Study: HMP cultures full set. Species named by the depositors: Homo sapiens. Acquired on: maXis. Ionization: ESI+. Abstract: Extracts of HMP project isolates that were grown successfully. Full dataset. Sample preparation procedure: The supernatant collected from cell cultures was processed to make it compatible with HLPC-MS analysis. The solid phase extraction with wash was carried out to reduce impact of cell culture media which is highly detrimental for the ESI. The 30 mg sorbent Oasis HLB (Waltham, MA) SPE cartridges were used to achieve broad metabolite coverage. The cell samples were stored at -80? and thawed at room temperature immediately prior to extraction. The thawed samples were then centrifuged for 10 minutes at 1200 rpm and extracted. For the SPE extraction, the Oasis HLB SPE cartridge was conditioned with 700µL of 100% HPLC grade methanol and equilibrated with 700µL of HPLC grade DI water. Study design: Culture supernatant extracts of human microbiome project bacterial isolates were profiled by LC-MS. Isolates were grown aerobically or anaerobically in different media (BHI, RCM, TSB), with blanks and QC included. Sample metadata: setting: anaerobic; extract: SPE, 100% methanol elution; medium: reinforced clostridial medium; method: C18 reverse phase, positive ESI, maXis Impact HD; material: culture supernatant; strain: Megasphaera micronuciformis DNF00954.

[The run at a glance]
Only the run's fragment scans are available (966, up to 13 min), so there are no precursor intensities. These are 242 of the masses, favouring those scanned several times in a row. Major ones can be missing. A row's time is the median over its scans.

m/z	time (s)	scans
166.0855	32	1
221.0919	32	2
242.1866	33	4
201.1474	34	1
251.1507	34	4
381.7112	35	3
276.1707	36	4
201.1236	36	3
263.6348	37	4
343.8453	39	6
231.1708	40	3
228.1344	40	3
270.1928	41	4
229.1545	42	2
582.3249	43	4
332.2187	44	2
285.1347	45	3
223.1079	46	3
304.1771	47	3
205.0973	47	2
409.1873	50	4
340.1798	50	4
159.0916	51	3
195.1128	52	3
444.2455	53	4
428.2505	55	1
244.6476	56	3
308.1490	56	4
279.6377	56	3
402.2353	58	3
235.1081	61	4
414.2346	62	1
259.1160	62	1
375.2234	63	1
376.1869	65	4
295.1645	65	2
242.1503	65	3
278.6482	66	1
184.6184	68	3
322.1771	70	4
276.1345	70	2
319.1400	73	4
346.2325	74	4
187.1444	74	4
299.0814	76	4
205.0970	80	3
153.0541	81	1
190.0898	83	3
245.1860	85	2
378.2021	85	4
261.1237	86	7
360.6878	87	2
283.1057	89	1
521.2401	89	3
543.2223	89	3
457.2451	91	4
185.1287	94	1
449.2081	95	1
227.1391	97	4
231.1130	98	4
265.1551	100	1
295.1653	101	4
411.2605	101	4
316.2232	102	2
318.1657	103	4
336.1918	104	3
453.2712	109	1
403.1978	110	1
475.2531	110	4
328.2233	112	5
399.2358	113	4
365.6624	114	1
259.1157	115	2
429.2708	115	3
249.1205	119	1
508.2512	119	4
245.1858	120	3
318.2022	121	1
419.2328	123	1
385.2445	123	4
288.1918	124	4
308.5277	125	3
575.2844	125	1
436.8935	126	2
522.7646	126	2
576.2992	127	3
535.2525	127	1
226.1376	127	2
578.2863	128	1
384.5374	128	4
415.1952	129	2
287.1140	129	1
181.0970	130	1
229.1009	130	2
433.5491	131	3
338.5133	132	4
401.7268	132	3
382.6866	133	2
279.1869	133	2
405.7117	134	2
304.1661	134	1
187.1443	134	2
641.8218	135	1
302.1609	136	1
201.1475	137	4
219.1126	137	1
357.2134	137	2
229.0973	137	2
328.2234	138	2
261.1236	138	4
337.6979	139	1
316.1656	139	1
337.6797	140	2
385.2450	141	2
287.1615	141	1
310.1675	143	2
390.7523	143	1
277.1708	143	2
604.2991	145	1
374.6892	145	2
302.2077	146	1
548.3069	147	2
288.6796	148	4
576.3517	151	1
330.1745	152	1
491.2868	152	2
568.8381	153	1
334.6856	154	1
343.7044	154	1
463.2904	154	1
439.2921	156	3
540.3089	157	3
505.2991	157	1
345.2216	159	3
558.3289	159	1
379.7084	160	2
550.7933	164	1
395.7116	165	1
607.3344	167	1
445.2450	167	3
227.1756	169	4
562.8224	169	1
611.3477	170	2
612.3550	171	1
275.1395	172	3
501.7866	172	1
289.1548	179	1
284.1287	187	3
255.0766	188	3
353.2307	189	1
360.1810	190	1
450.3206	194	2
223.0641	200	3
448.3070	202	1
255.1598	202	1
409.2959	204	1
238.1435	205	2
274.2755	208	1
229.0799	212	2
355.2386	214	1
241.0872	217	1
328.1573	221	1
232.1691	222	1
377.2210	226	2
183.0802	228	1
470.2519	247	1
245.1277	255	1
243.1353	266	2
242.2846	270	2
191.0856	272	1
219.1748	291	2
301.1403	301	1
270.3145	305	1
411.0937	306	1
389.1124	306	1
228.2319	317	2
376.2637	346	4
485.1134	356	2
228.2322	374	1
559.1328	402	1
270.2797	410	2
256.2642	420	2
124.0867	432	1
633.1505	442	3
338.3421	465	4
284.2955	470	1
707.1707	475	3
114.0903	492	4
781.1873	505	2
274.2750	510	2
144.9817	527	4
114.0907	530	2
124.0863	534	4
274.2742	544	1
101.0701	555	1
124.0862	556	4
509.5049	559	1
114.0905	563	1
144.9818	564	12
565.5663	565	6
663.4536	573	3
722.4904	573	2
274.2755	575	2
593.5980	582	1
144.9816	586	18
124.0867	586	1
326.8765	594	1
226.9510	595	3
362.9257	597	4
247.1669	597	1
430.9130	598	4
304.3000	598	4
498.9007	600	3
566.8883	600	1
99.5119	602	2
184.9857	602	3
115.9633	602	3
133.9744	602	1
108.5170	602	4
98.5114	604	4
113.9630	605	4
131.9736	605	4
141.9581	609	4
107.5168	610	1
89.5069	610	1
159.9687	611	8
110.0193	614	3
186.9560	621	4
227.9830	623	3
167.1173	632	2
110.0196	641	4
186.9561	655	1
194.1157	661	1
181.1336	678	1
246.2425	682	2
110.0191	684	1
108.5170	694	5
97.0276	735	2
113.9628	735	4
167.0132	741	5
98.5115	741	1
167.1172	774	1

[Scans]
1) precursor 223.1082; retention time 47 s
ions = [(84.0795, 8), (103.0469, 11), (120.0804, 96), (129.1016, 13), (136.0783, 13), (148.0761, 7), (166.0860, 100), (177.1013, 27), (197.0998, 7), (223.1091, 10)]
Likely Glycyl-phenylalanine, NCC(=O)NC(Cc1ccccc1)C(=O)O or a close isomer (C11H14N2O3, [M+H]+). Estimated probability 0.88. Class: Carboxylic acids and derivatives.
Assigned peaks: 223.1091 = C11H15N2O3+ precursor; 177.1013 = C10H13N2O+ loss of CH2O2; 166.0860 = C9H12NO2+ loss of C2H3NO; 148.0761 = C9H10NO+ loss of C2H5NO2; 120.0804 = C8H10N+; 84.0795 = C5H10N+

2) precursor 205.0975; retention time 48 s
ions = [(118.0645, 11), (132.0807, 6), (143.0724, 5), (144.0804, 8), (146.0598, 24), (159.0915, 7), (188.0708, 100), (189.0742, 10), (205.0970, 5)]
Neutral formula C11H12N2O2 ([M+H]+); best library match Tryptophan, SMILES NC(Cc1c[nH]c2ccccc12)C(=O)O. Ambiguous: O=C(O)CNCc1c[nH]c2ccccc12 fits too.
Assigned peaks: 205.0970 = C11H13N2O2+ precursor; 188.0708 = C11H10NO2+ loss of NH3; 159.0915 = C10H11N2+ loss of CH2O2; 146.0598 = C9H8NO+ loss of C2H5NO; 144.0804 = C10H10N+ loss of CH3NO2; 132.0807 = C9H10N+ loss of C2H3NO2; 118.0645 = C8H8N+ loss of C3H5NO2

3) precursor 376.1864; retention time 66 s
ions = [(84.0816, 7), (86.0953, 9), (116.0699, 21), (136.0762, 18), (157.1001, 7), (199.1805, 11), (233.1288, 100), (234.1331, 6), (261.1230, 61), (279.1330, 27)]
Likely Pro-Tyr-Pro, O=C(NC(Cc1ccc(O)cc1)C(=O)N1CCCC1C(=O)O)C1CCCN1 or a close isomer (C19H25N3O5, [M+H]+). Estimated probability 0.71.
Assigned peaks: 279.1330 = C14H19N2O4+ loss of C5H7NO; 261.1230 = C14H17N2O3+; 233.1288 = C13H17N2O2+; 157.1001 = C12H13+; 136.0762 = C8H10NO+; 116.0699 = C5H10NO2+; 86.0953 = C5H12N+; 84.0816 = C5H10N+

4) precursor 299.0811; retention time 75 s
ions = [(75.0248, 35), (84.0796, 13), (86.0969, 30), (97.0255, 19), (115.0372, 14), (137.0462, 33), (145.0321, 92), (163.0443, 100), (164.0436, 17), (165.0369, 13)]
[M+H]+ of C11H14N4O4S, probably 5'-Methylthioinosine, CSCC1OC(n2cnc3c(=O)[nH]cnc32)C(O)C1O. Estimated probability 0.75.
Assigned peaks: 165.0369 = C9H9OS+; 163.0443 = C9H9NS+•; 145.0321 = C6H9O2S+; 137.0462 = C5H5N4O+ (*n1cnc2c(=O)[nH]cnc21); 86.0969 = C5H12N+; 84.0796 = C5H10N+
Structure candidates for C11H14N4O4S [M+H]+, most likely first: 5'-Methylthioinosine, CSCC1OC(n2cnc3c(=O)[nH]cnc32)C(O)C1O, p=0.75; CSC1OC(Cn2cnc3c(=O)[nH]cnc32)C(O)C1O, p=0.11; CSC1C(O)C(CO)OC1n1cnc2c(=O)[nH]cnc21, p=0.06; something else, p=0.08

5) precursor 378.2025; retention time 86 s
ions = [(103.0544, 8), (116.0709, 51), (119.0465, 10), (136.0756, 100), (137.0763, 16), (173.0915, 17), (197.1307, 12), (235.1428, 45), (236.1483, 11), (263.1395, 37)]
[M+H]+ of C19H27N3O5; a weak lead is Tyr-Val-Pro, CC(C)C(NC(=O)C(N)Cc1ccc(O)cc1)C(=O)N1CCCC1C(=O)O or something close to it. Estimated probability 0.64. Class: Carboxylic acids and derivatives.
Assigned peaks: 263.1395 = C14H19N2O3+; 235.1428 = C13H19N2O2+; 197.1307 = C15H17+; 173.0915 = C7H13N2O3+; 136.0756 = C8H10NO+; 116.0709 = C5H10NO2+; 103.0544 = C8H7+

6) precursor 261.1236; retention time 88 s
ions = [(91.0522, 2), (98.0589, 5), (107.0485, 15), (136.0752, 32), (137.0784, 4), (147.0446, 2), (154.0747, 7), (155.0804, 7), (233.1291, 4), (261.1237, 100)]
Tentative: cyclo(tyrosyl-prolyl) (C14H16N2O3, [M+H]+), O=C1C(Cc2ccc(O)cc2)N=C(O)C2CCCN12, or a close isomer.
Assigned peaks: 261.1237 = C14H17N2O3+ precursor; 233.1291 = C13H17N2O2+ loss of CO; 155.0804 = C7H11N2O2+; 147.0446 = C9H7O2+; 136.0752 = C8H10NO+; 107.0485 = C7H7O+; 98.0589 = C5H8NO+

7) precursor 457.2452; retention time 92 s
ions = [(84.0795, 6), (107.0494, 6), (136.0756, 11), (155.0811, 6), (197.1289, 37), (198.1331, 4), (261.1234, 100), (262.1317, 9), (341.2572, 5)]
[M+H]+ of C24H32N4O5; a weak lead is Mabetailiamide, CC(C)C1NC(=O)C2CCCN2C(=O)C(Cc2ccc(O)cc2)NC(=O)C2CCCN2C1=O or something close to it. Estimated probability 0.57. Class: Carboxylic acids and derivatives.
Assigned peaks: 341.2572 = C22H33N2O+; 262.1317 = C17H16N3+; 261.1234 = C14H17N2O3+; 197.1289 = C10H17N2O2+; 155.0811 = C7H11N2O2+; 136.0756 = C8H10NO+; 107.0494 = C7H7O+; 84.0795 = C5H10N+

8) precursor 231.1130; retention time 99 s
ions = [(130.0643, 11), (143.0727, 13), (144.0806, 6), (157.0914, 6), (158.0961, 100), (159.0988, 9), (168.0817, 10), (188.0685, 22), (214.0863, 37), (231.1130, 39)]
C13H14N2O2, seen as [M+H]+. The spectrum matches Tetrahydroharman-3-carboxylic acid, CC1NC(C(=O)O)Cc2c1[nH]c1ccccc21 (MSI level 2).
Assigned peaks: 231.1130 = C13H15N2O2+ precursor; 214.0863 = C13H12NO2+ loss of NH3; 158.0961 = C11H12N+ loss of C2H3NO2; 144.0806 = C10H10N+ loss of C3H5NO2; 143.0727 = C10H9N+•; 130.0643 = C9H8N+ indolylmethyl (quinolinium)

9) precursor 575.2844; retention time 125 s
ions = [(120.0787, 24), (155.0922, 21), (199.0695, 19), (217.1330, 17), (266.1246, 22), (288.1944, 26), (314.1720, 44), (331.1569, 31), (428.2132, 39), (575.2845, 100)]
[M+H]+ of C27H38N6O8; a weak lead is NC(=O)CCC(NC(=O)C1CCCN1C(=O)C1CCCN1C(=O)C(N)Cc1ccccc1)C(=O)NC(CO)C(=O)O or something close to it. This scan alone may not settle the call. Estimated probability 0.67.
Assigned peaks: 575.2845 = C27H39N6O8+ precursor; 428.2132 = C18H30N5O7+; 331.1569 = C8H23N6O8+; 288.1944 = C18H26NO2+; 217.1330 = C13H17N2O+; 155.0922 = C6H11N4O+

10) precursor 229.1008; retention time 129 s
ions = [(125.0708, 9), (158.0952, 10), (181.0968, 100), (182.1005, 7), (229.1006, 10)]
[M+H]+ of C10H16N2O2S; a weak lead is cyclo(methionylpropyl), CSCCC1NC(=O)C2CCCN2C1=O or something close to it. Estimated probability 0.58.
Assigned peaks: 229.1006 = C10H17N2O2S+ precursor; 181.0968 = C9H13N2O2+ loss of CH4S; 125.0708 = C6H9N2O+

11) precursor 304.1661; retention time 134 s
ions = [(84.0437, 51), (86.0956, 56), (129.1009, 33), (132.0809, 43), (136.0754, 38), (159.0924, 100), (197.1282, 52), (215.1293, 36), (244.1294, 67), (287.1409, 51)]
[M+H]+ of C16H21N3O3; a weak lead is Val-trp, CC(C)C(N)C(=O)NC(Cc1c[nH]c2ccccc12)C(=O)O or something close to it. Estimated probability 0.68.
Assigned peaks: 215.1293 = C14H17NO+•; 197.1282 = C10H17N2O2+; 159.0924 = C10H11N2+; 136.0754 = C8H10NO+; 132.0809 = C9H10N+; 129.1009 = C6H13N2O+; 86.0956 = C5H12N+; 84.0437 = C4H6NO+
Structure candidates for C16H21N3O3 [M+H]+, most likely first: Val-trp, CC(C)C(N)C(=O)NC(Cc1c[nH]c2ccccc12)C(=O)O, p=0.19; tryptophylvaline, CC(C)C(NC(=O)C(N)Cc1c[nH]c2ccccc12)C(=O)O, p=0.17; something else, p=0.64

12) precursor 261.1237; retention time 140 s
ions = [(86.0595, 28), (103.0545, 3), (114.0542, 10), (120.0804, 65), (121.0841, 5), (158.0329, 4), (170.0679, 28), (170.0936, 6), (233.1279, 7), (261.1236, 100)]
Formula C14H16N2O3, ion [M+H]+. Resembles cyclo(Phe-4-Hyp) (O=C1NC(Cc2ccccc2)C(=O)N2CC(O)CC12) but not peak for peak; possibly an isomer. Alternative with the same formula: cyclo(-L-Phe-D-6-Hyp) (O=C1C(Cc2ccccc2)NC(=O)C2(O)CCCN12). Belongs to Organic acids and derivatives > Carboxylic acids and derivatives.
Assigned peaks: 261.1236 = C14H17N2O3+ precursor; 233.1279 = C13H17N2O2+ loss of CO; 170.0679 = C7H10N2O3+•; 120.0804 = C8H10N+; 114.0542 = C5H8NO2+; 103.0545 = C8H7+

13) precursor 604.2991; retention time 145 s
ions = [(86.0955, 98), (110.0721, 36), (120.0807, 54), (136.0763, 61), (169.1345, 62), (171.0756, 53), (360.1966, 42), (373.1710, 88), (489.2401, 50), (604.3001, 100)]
[M+H]+ of C29H41N5O9; a weak lead is beta-casochemotide-1, CC(C)C(NC(=O)C1CCCN1C(=O)C(N)Cc1ccc(O)cc1)C(=O)NC(CCC(=O)O)C(=O)N1CCCC1C(=O)O or something close to it. Estimated probability 0.61. Class: Polypeptides. This scan alone may not settle the call.
Assigned peaks: 604.3001 = C29H42N5O9+ precursor; 489.2401 = C20H35N5O9+•; 373.1710 = C15H25N4O7+; 171.0756 = C7H11N2O3+; 136.0763 = C8H10NO+; 120.0807 = C8H10N+; 86.0955 = C5H12N+

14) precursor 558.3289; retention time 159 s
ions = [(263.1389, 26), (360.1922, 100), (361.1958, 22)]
Likely CC(C)C(N)C(=O)NC(C(=O)N1CCCC1C(=O)N1CCCC1C(=O)NC(Cc1ccccc1)C(=O)O)C(C)C or a close isomer (C29H43N5O6, [M+H]+). Estimated probability 0.78. Class: Polypeptides.
Assigned peaks: 360.1922 = C19H26N3O4+; 263.1389 = C14H19N2O3+

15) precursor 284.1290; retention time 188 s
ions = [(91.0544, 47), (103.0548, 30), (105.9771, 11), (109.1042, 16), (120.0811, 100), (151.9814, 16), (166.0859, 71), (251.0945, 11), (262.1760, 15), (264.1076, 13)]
[M+H]+ of C17H17NO3, probably O=C(Cc1ccccc1)NC(Cc1ccccc1)C(=O)O. Estimated probability 0.81. Class: Carboxylic acids and derivatives.
Assigned peaks: 251.0945 = C16H13NO2+•; 166.0859 = C9H12NO2+ (*NC(Cc1ccccc1)C(=O)O); 120.0811 = C8H10N+ phenylalanine immonium; 103.0548 = C8H7+; 91.0544 = C7H7+ benzyl/tropylium
Structure candidates for C17H17NO3 [M+H]+, most likely first: O=C(Cc1ccccc1)NC(Cc1ccccc1)C(=O)O, p=0.81; something else, p=0.19

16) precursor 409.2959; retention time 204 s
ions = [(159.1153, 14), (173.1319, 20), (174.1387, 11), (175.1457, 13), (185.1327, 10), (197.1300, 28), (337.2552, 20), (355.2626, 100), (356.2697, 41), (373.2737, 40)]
Likely Muricholic acid, CC(CCC(=O)O)C1CCC2C3C(O)C(O)C4CC(O)CCC4(C)C3CCC12C or a close isomer (C24H40O5, [M+H]+). Estimated probability 0.83. Class: Steroids and steroid derivatives.
Assigned peaks: 373.2737 = C24H37O3+ loss of 2 H2O; 356.2697 = C24H36O2+•; 355.2626 = C24H35O2+ loss of 3 H2O; 185.1327 = C14H17+; 174.1387 = C13H18+•; 173.1319 = C13H17+; 159.1153 = C12H15+
Structure candidates for C24H40O5 [M+H]+, most likely first: Muricholic acid, CC(CCC(=O)O)C1CCC2C3C(O)C(O)C4CC(O)CCC4(C)C3CCC12C, p=0.16; cholic acid, CC(CCC(=O)O)C1CCC2C3C(O)CC4CC(O)CCC4(C)C3CC(O)C12C, p=0.11; 3alpha,11beta,12beta-Trihydroxy-5beta-cholan-24-oic Acid, CC(CCC(=O)O)C1CCC2C3CCC4CC(O)CCC4(C)C3C(O)C(O)C12C, p=0.10; 1,3,12-Trihydroxycholan-24-oic acid, CC(CCC(=O)O)C1CCC2C3CCC4CC(O)CC(O)C4(C)C3CC(O)C12C, p=0.08; 6a,12a-Dihydroxylithocholic acid, CC(CCC(=O)O)C1CCC2C3CC(O)C4CC(O)CCC4(C)C3CC(O)C12C, p=0.06; something else, p=0.49

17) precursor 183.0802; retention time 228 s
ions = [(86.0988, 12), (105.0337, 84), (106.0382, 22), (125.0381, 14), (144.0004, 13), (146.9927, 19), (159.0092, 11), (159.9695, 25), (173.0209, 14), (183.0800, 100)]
[M+H]+ of C13H10O; a weak lead is Benzophenone, O=C(c1ccccc1)c1ccccc1 or something close to it.

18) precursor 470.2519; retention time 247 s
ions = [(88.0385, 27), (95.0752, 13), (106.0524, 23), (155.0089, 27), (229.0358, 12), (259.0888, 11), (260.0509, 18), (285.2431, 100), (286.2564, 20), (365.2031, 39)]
A weak lead: LPS 14:0, C20H40NO9P, [M+H]+. Estimated probability 0.50.
Assigned peaks: 285.2431 = C17H33O3+; 260.0509 = C6H15NO8P+; 155.0089 = C3H8O5P+; 88.0385 = C3H6NO2+

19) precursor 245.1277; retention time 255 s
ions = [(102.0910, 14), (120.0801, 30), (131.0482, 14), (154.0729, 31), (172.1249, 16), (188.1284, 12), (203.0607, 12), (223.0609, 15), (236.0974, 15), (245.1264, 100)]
[M+H]+ of C14H16N2O2; a weak lead is cyclo(L-Phe-D-Pro), O=C1NC(Cc2ccccc2)C(=O)N2CCCC12 or something close to it.

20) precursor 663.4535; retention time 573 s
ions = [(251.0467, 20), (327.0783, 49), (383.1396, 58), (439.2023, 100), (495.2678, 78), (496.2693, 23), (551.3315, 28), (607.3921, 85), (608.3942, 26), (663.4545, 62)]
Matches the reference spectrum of Tris(2,4-di-tert-butylphenyl)phosphate. Formula C42H63O4P, ion [M+H]+, structure CC(C)(C)c1ccc(OP(=O)(Oc2ccc(C(C)(C)C)cc2C(C)(C)C)Oc2ccc(C(C)(C)C)cc2C(C)(C)C)c(C(C)(C)C)c1.
Assigned peaks: 663.4545 = C42H64O4P+ precursor; 607.3921 = C38H56O4P+ loss of C4H8; 495.2678 = C30H40O4P+; 439.2023 = C26H32O4P+; 383.1396 = C22H24O4P+

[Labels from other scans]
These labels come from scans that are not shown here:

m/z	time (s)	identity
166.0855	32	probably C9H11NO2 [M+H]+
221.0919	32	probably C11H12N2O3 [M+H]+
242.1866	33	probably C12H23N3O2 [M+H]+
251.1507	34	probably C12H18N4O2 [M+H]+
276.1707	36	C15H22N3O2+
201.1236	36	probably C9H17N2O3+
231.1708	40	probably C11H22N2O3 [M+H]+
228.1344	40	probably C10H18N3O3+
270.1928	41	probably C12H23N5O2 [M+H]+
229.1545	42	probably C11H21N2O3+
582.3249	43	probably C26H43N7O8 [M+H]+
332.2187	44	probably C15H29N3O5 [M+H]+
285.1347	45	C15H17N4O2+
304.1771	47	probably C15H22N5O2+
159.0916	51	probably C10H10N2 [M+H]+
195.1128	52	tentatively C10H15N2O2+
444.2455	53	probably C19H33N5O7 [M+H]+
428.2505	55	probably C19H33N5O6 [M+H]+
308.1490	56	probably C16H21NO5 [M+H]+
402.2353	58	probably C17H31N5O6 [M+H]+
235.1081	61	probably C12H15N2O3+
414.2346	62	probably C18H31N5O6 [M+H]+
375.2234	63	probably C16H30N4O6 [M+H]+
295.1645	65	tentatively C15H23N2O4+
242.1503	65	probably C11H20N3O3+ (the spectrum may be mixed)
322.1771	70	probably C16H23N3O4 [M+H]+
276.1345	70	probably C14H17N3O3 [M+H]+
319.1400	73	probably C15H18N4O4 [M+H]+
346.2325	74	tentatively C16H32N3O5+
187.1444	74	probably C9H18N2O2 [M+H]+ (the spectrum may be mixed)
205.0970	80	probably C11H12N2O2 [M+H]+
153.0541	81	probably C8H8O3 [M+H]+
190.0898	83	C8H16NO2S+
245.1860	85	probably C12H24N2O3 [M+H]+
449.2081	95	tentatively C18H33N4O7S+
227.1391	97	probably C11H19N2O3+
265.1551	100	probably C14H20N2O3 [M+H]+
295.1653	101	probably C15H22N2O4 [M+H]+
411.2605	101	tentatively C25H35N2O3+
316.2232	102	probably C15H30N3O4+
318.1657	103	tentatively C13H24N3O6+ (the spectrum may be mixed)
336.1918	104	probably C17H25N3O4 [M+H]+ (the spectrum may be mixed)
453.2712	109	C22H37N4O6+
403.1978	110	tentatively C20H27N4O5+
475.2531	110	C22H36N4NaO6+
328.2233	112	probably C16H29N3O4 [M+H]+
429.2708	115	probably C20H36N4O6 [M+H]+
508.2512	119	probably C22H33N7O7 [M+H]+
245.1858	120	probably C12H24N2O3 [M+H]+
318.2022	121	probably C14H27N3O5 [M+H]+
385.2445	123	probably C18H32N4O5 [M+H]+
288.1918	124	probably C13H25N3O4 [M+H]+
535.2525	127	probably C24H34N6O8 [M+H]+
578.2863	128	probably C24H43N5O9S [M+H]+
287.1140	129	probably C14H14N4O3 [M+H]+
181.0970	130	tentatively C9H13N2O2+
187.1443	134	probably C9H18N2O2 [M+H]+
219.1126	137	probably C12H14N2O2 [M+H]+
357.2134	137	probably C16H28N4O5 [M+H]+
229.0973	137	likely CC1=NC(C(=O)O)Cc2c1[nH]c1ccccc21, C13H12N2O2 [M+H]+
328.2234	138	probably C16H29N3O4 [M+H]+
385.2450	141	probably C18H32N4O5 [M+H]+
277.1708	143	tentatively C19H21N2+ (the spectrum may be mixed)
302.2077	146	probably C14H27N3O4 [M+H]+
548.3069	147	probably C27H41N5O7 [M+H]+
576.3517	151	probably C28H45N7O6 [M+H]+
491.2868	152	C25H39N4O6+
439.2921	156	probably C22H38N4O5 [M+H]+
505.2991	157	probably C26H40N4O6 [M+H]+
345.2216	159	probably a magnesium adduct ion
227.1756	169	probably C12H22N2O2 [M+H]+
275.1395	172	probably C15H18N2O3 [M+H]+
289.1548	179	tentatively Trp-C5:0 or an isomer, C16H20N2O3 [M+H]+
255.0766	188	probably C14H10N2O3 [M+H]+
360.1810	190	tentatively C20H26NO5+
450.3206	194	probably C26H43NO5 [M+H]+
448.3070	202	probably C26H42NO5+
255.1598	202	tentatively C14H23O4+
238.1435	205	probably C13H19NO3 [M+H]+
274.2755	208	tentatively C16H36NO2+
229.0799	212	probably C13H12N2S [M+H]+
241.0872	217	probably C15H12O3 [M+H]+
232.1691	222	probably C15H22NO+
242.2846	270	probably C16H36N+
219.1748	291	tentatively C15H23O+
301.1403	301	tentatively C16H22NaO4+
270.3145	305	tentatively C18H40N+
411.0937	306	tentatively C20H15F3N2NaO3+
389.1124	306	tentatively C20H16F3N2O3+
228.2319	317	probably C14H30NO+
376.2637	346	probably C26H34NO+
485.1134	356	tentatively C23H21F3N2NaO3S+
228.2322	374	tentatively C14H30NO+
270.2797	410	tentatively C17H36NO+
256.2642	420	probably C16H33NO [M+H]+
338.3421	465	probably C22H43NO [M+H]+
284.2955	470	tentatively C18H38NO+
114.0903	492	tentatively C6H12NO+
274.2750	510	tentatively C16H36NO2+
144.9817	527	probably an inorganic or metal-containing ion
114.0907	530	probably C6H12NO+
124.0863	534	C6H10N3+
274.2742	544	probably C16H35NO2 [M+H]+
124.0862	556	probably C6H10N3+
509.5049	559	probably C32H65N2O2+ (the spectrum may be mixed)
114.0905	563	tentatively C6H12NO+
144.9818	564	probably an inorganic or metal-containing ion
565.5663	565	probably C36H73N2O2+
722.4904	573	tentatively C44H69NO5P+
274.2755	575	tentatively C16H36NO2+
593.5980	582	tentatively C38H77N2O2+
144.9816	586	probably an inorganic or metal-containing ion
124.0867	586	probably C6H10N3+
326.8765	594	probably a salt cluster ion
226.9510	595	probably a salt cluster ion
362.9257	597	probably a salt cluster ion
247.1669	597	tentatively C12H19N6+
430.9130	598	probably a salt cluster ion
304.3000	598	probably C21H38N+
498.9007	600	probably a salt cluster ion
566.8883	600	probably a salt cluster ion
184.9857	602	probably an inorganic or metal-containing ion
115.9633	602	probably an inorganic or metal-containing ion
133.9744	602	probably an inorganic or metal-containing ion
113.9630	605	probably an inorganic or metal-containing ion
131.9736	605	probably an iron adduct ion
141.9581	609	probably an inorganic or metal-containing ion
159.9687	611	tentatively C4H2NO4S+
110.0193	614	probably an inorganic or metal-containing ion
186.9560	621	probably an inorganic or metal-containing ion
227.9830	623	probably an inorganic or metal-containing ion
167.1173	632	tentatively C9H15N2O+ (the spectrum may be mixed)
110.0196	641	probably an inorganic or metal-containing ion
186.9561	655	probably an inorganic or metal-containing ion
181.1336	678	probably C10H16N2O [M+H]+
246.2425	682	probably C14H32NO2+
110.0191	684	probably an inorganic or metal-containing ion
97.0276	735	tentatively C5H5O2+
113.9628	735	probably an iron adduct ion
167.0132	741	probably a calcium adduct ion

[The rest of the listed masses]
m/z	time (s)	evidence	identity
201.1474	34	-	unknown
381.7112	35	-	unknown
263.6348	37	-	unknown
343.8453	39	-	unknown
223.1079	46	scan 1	likely Glycyl-phenylalanine or an isomer, C11H14N2O3 [M+H]+
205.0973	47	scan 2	putatively Tryptophan or an isomer, C11H12N2O2 [M+H]+
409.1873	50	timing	probably [2M+H]+ of the molecule that gives 205.0973 (putatively Tryptophan or an isomer)
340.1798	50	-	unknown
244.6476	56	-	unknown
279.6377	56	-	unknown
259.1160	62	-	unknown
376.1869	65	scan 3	likely Pro-Tyr-Pro or an isomer, C19H25N3O5 [M+H]+
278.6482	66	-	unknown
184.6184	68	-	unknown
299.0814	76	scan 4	likely 5'-Methylthioinosine, C11H14N4O4S [M+H]+
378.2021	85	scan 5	tentatively Tyr-Val-Pro or an isomer, C19H27N3O5 [M+H]+
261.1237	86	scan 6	tentatively cyclo(tyrosyl-prolyl) or an isomer, C14H16N2O3 [M+H]+
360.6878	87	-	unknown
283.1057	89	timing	probably [M+Na]+ of the molecule that gives 261.1237 (tentatively cyclo(tyrosyl-prolyl) or an isomer)
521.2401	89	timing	probably [2M+H]+ of the molecule that gives 261.1237 (tentatively cyclo(tyrosyl-prolyl) or an isomer)
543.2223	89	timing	probably [2M+Na]+ of the molecule that gives 261.1237 (tentatively cyclo(tyrosyl-prolyl) or an isomer)
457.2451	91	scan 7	tentatively Mabetailiamide or an isomer, C24H32N4O5 [M+H]+
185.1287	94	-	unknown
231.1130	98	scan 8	putatively Tetrahydroharman-3-carboxylic acid, C13H14N2O2 [M+H]+
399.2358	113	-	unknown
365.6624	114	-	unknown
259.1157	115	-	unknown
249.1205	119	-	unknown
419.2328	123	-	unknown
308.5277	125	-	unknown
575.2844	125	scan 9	tentatively NC(=O)CCC(NC(=O)C1CCCN1C(=O)C1CCCN1C(=O)C(N)Cc1ccccc1)C(=O)NC(CO)C(=O)O or an isomer, C27H38N6O8 [M+H]+
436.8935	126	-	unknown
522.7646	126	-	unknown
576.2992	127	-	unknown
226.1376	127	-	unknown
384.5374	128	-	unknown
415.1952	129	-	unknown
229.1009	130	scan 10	tentatively cyclo(methionylpropyl) or an isomer, C10H16N2O2S [M+H]+
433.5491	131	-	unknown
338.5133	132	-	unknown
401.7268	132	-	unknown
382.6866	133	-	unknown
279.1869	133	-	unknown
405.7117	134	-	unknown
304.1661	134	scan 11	tentatively Val-trp or an isomer, C16H21N3O3 [M+H]+
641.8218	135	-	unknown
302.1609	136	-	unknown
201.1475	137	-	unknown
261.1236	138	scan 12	tentatively cyclo(Phe-4-Hyp) or an isomer, C14H16N2O3 [M+H]+
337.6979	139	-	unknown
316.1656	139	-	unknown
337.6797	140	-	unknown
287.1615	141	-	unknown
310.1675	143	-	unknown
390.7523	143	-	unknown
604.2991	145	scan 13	tentatively beta-casochemotide-1 or an isomer, C29H41N5O9 [M+H]+
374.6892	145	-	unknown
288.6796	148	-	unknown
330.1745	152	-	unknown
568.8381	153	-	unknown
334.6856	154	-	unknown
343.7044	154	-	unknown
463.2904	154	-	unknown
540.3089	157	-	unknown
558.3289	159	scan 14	likely CC(C)C(N)C(=O)NC(C(=O)N1CCCC1C(=O)N1CCCC1C(=O)NC(Cc1ccccc1)C(=O)O)C(C)C or an isomer, C29H43N5O6 [M+H]+
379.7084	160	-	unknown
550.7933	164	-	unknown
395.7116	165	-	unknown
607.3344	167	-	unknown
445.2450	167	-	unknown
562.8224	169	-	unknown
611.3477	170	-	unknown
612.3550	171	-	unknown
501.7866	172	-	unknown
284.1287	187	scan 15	likely O=C(Cc1ccccc1)NC(Cc1ccccc1)C(=O)O, C17H17NO3 [M+H]+
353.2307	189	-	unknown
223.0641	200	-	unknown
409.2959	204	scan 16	likely Muricholic acid or an isomer, C24H40O5 [M+H]+
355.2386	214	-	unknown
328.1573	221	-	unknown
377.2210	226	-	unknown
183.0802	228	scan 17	tentatively Benzophenone or an isomer, C13H10O [M+H]+, usually a lab contaminant
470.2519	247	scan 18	tentatively LPS 14:0, C20H40NO9P [M+H]+
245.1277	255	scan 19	tentatively cyclo(L-Phe-D-Pro) or an isomer, C14H16N2O2 [M+H]+
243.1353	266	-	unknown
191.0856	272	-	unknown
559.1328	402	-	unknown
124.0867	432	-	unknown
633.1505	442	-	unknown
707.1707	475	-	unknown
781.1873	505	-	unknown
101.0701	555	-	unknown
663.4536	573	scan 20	putatively Tris(2,4-di-tert-butylphenyl)phosphate, C42H63O4P [M+H]+, usually a lab contaminant
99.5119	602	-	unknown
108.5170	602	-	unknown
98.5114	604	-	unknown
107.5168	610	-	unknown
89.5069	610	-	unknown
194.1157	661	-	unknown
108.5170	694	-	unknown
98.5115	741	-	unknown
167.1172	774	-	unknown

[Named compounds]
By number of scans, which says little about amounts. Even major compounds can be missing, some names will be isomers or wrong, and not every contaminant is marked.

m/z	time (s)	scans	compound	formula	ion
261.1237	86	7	tentatively cyclo(tyrosyl-prolyl) or an isomer	C14H16N2O3	[M+H]+
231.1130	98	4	putatively Tetrahydroharman-3-carboxylic acid	C13H14N2O2	[M+H]+
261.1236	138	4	tentatively cyclo(Phe-4-Hyp) or an isomer	C14H16N2O3	[M+H]+
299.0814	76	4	likely 5'-Methylthioinosine	C11H14N4O4S	[M+H]+
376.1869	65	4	likely Pro-Tyr-Pro or an isomer	C19H25N3O5	[M+H]+
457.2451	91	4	tentatively Mabetailiamide or an isomer	C24H32N4O5	[M+H]+
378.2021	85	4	tentatively Tyr-Val-Pro or an isomer	C19H27N3O5	[M+H]+
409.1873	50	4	putatively Tryptophan or an isomer	C11H12N2O2	probably [2M+H]+
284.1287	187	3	likely O=C(Cc1ccccc1)NC(Cc1ccccc1)C(=O)O	C17H17NO3	[M+H]+
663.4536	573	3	putatively Tris(2,4-di-tert-butylphenyl)phosphate, usually a lab contaminant	C42H63O4P	[M+H]+
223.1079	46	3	likely Glycyl-phenylalanine or an isomer	C11H14N2O3	[M+H]+
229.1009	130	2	tentatively cyclo(methionylpropyl) or an isomer	C10H16N2O2S	[M+H]+
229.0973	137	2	likely CC1=NC(C(=O)O)Cc2c1[nH]c1ccccc21	C13H12N2O2	[M+H]+
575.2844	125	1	tentatively NC(=O)CCC(NC(=O)C1CCCN1C(=O)C1CCCN1C(=O)C(N)Cc1ccccc1)C(=O)NC(CO)C(=O)O or an isomer	C27H38N6O8	[M+H]+
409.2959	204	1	likely Muricholic acid or an isomer	C24H40O5	[M+H]+
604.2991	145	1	tentatively beta-casochemotide-1 or an isomer	C29H41N5O9	[M+H]+
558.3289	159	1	likely CC(C)C(N)C(=O)NC(C(=O)N1CCCC1C(=O)N1CCCC1C(=O)NC(Cc1ccccc1)C(=O)O)C(C)C or an isomer	C29H43N5O6	[M+H]+
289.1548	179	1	tentatively Trp-C5:0 or an isomer	C16H20N2O3	[M+H]+
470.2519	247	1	tentatively LPS 14:0	C20H40NO9P	[M+H]+
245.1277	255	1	tentatively cyclo(L-Phe-D-Pro) or an isomer	C14H16N2O2	[M+H]+
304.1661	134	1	tentatively Val-trp or an isomer	C16H21N3O3	[M+H]+
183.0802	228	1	tentatively Benzophenone or an isomer, usually a lab contaminant	C13H10O	[M+H]+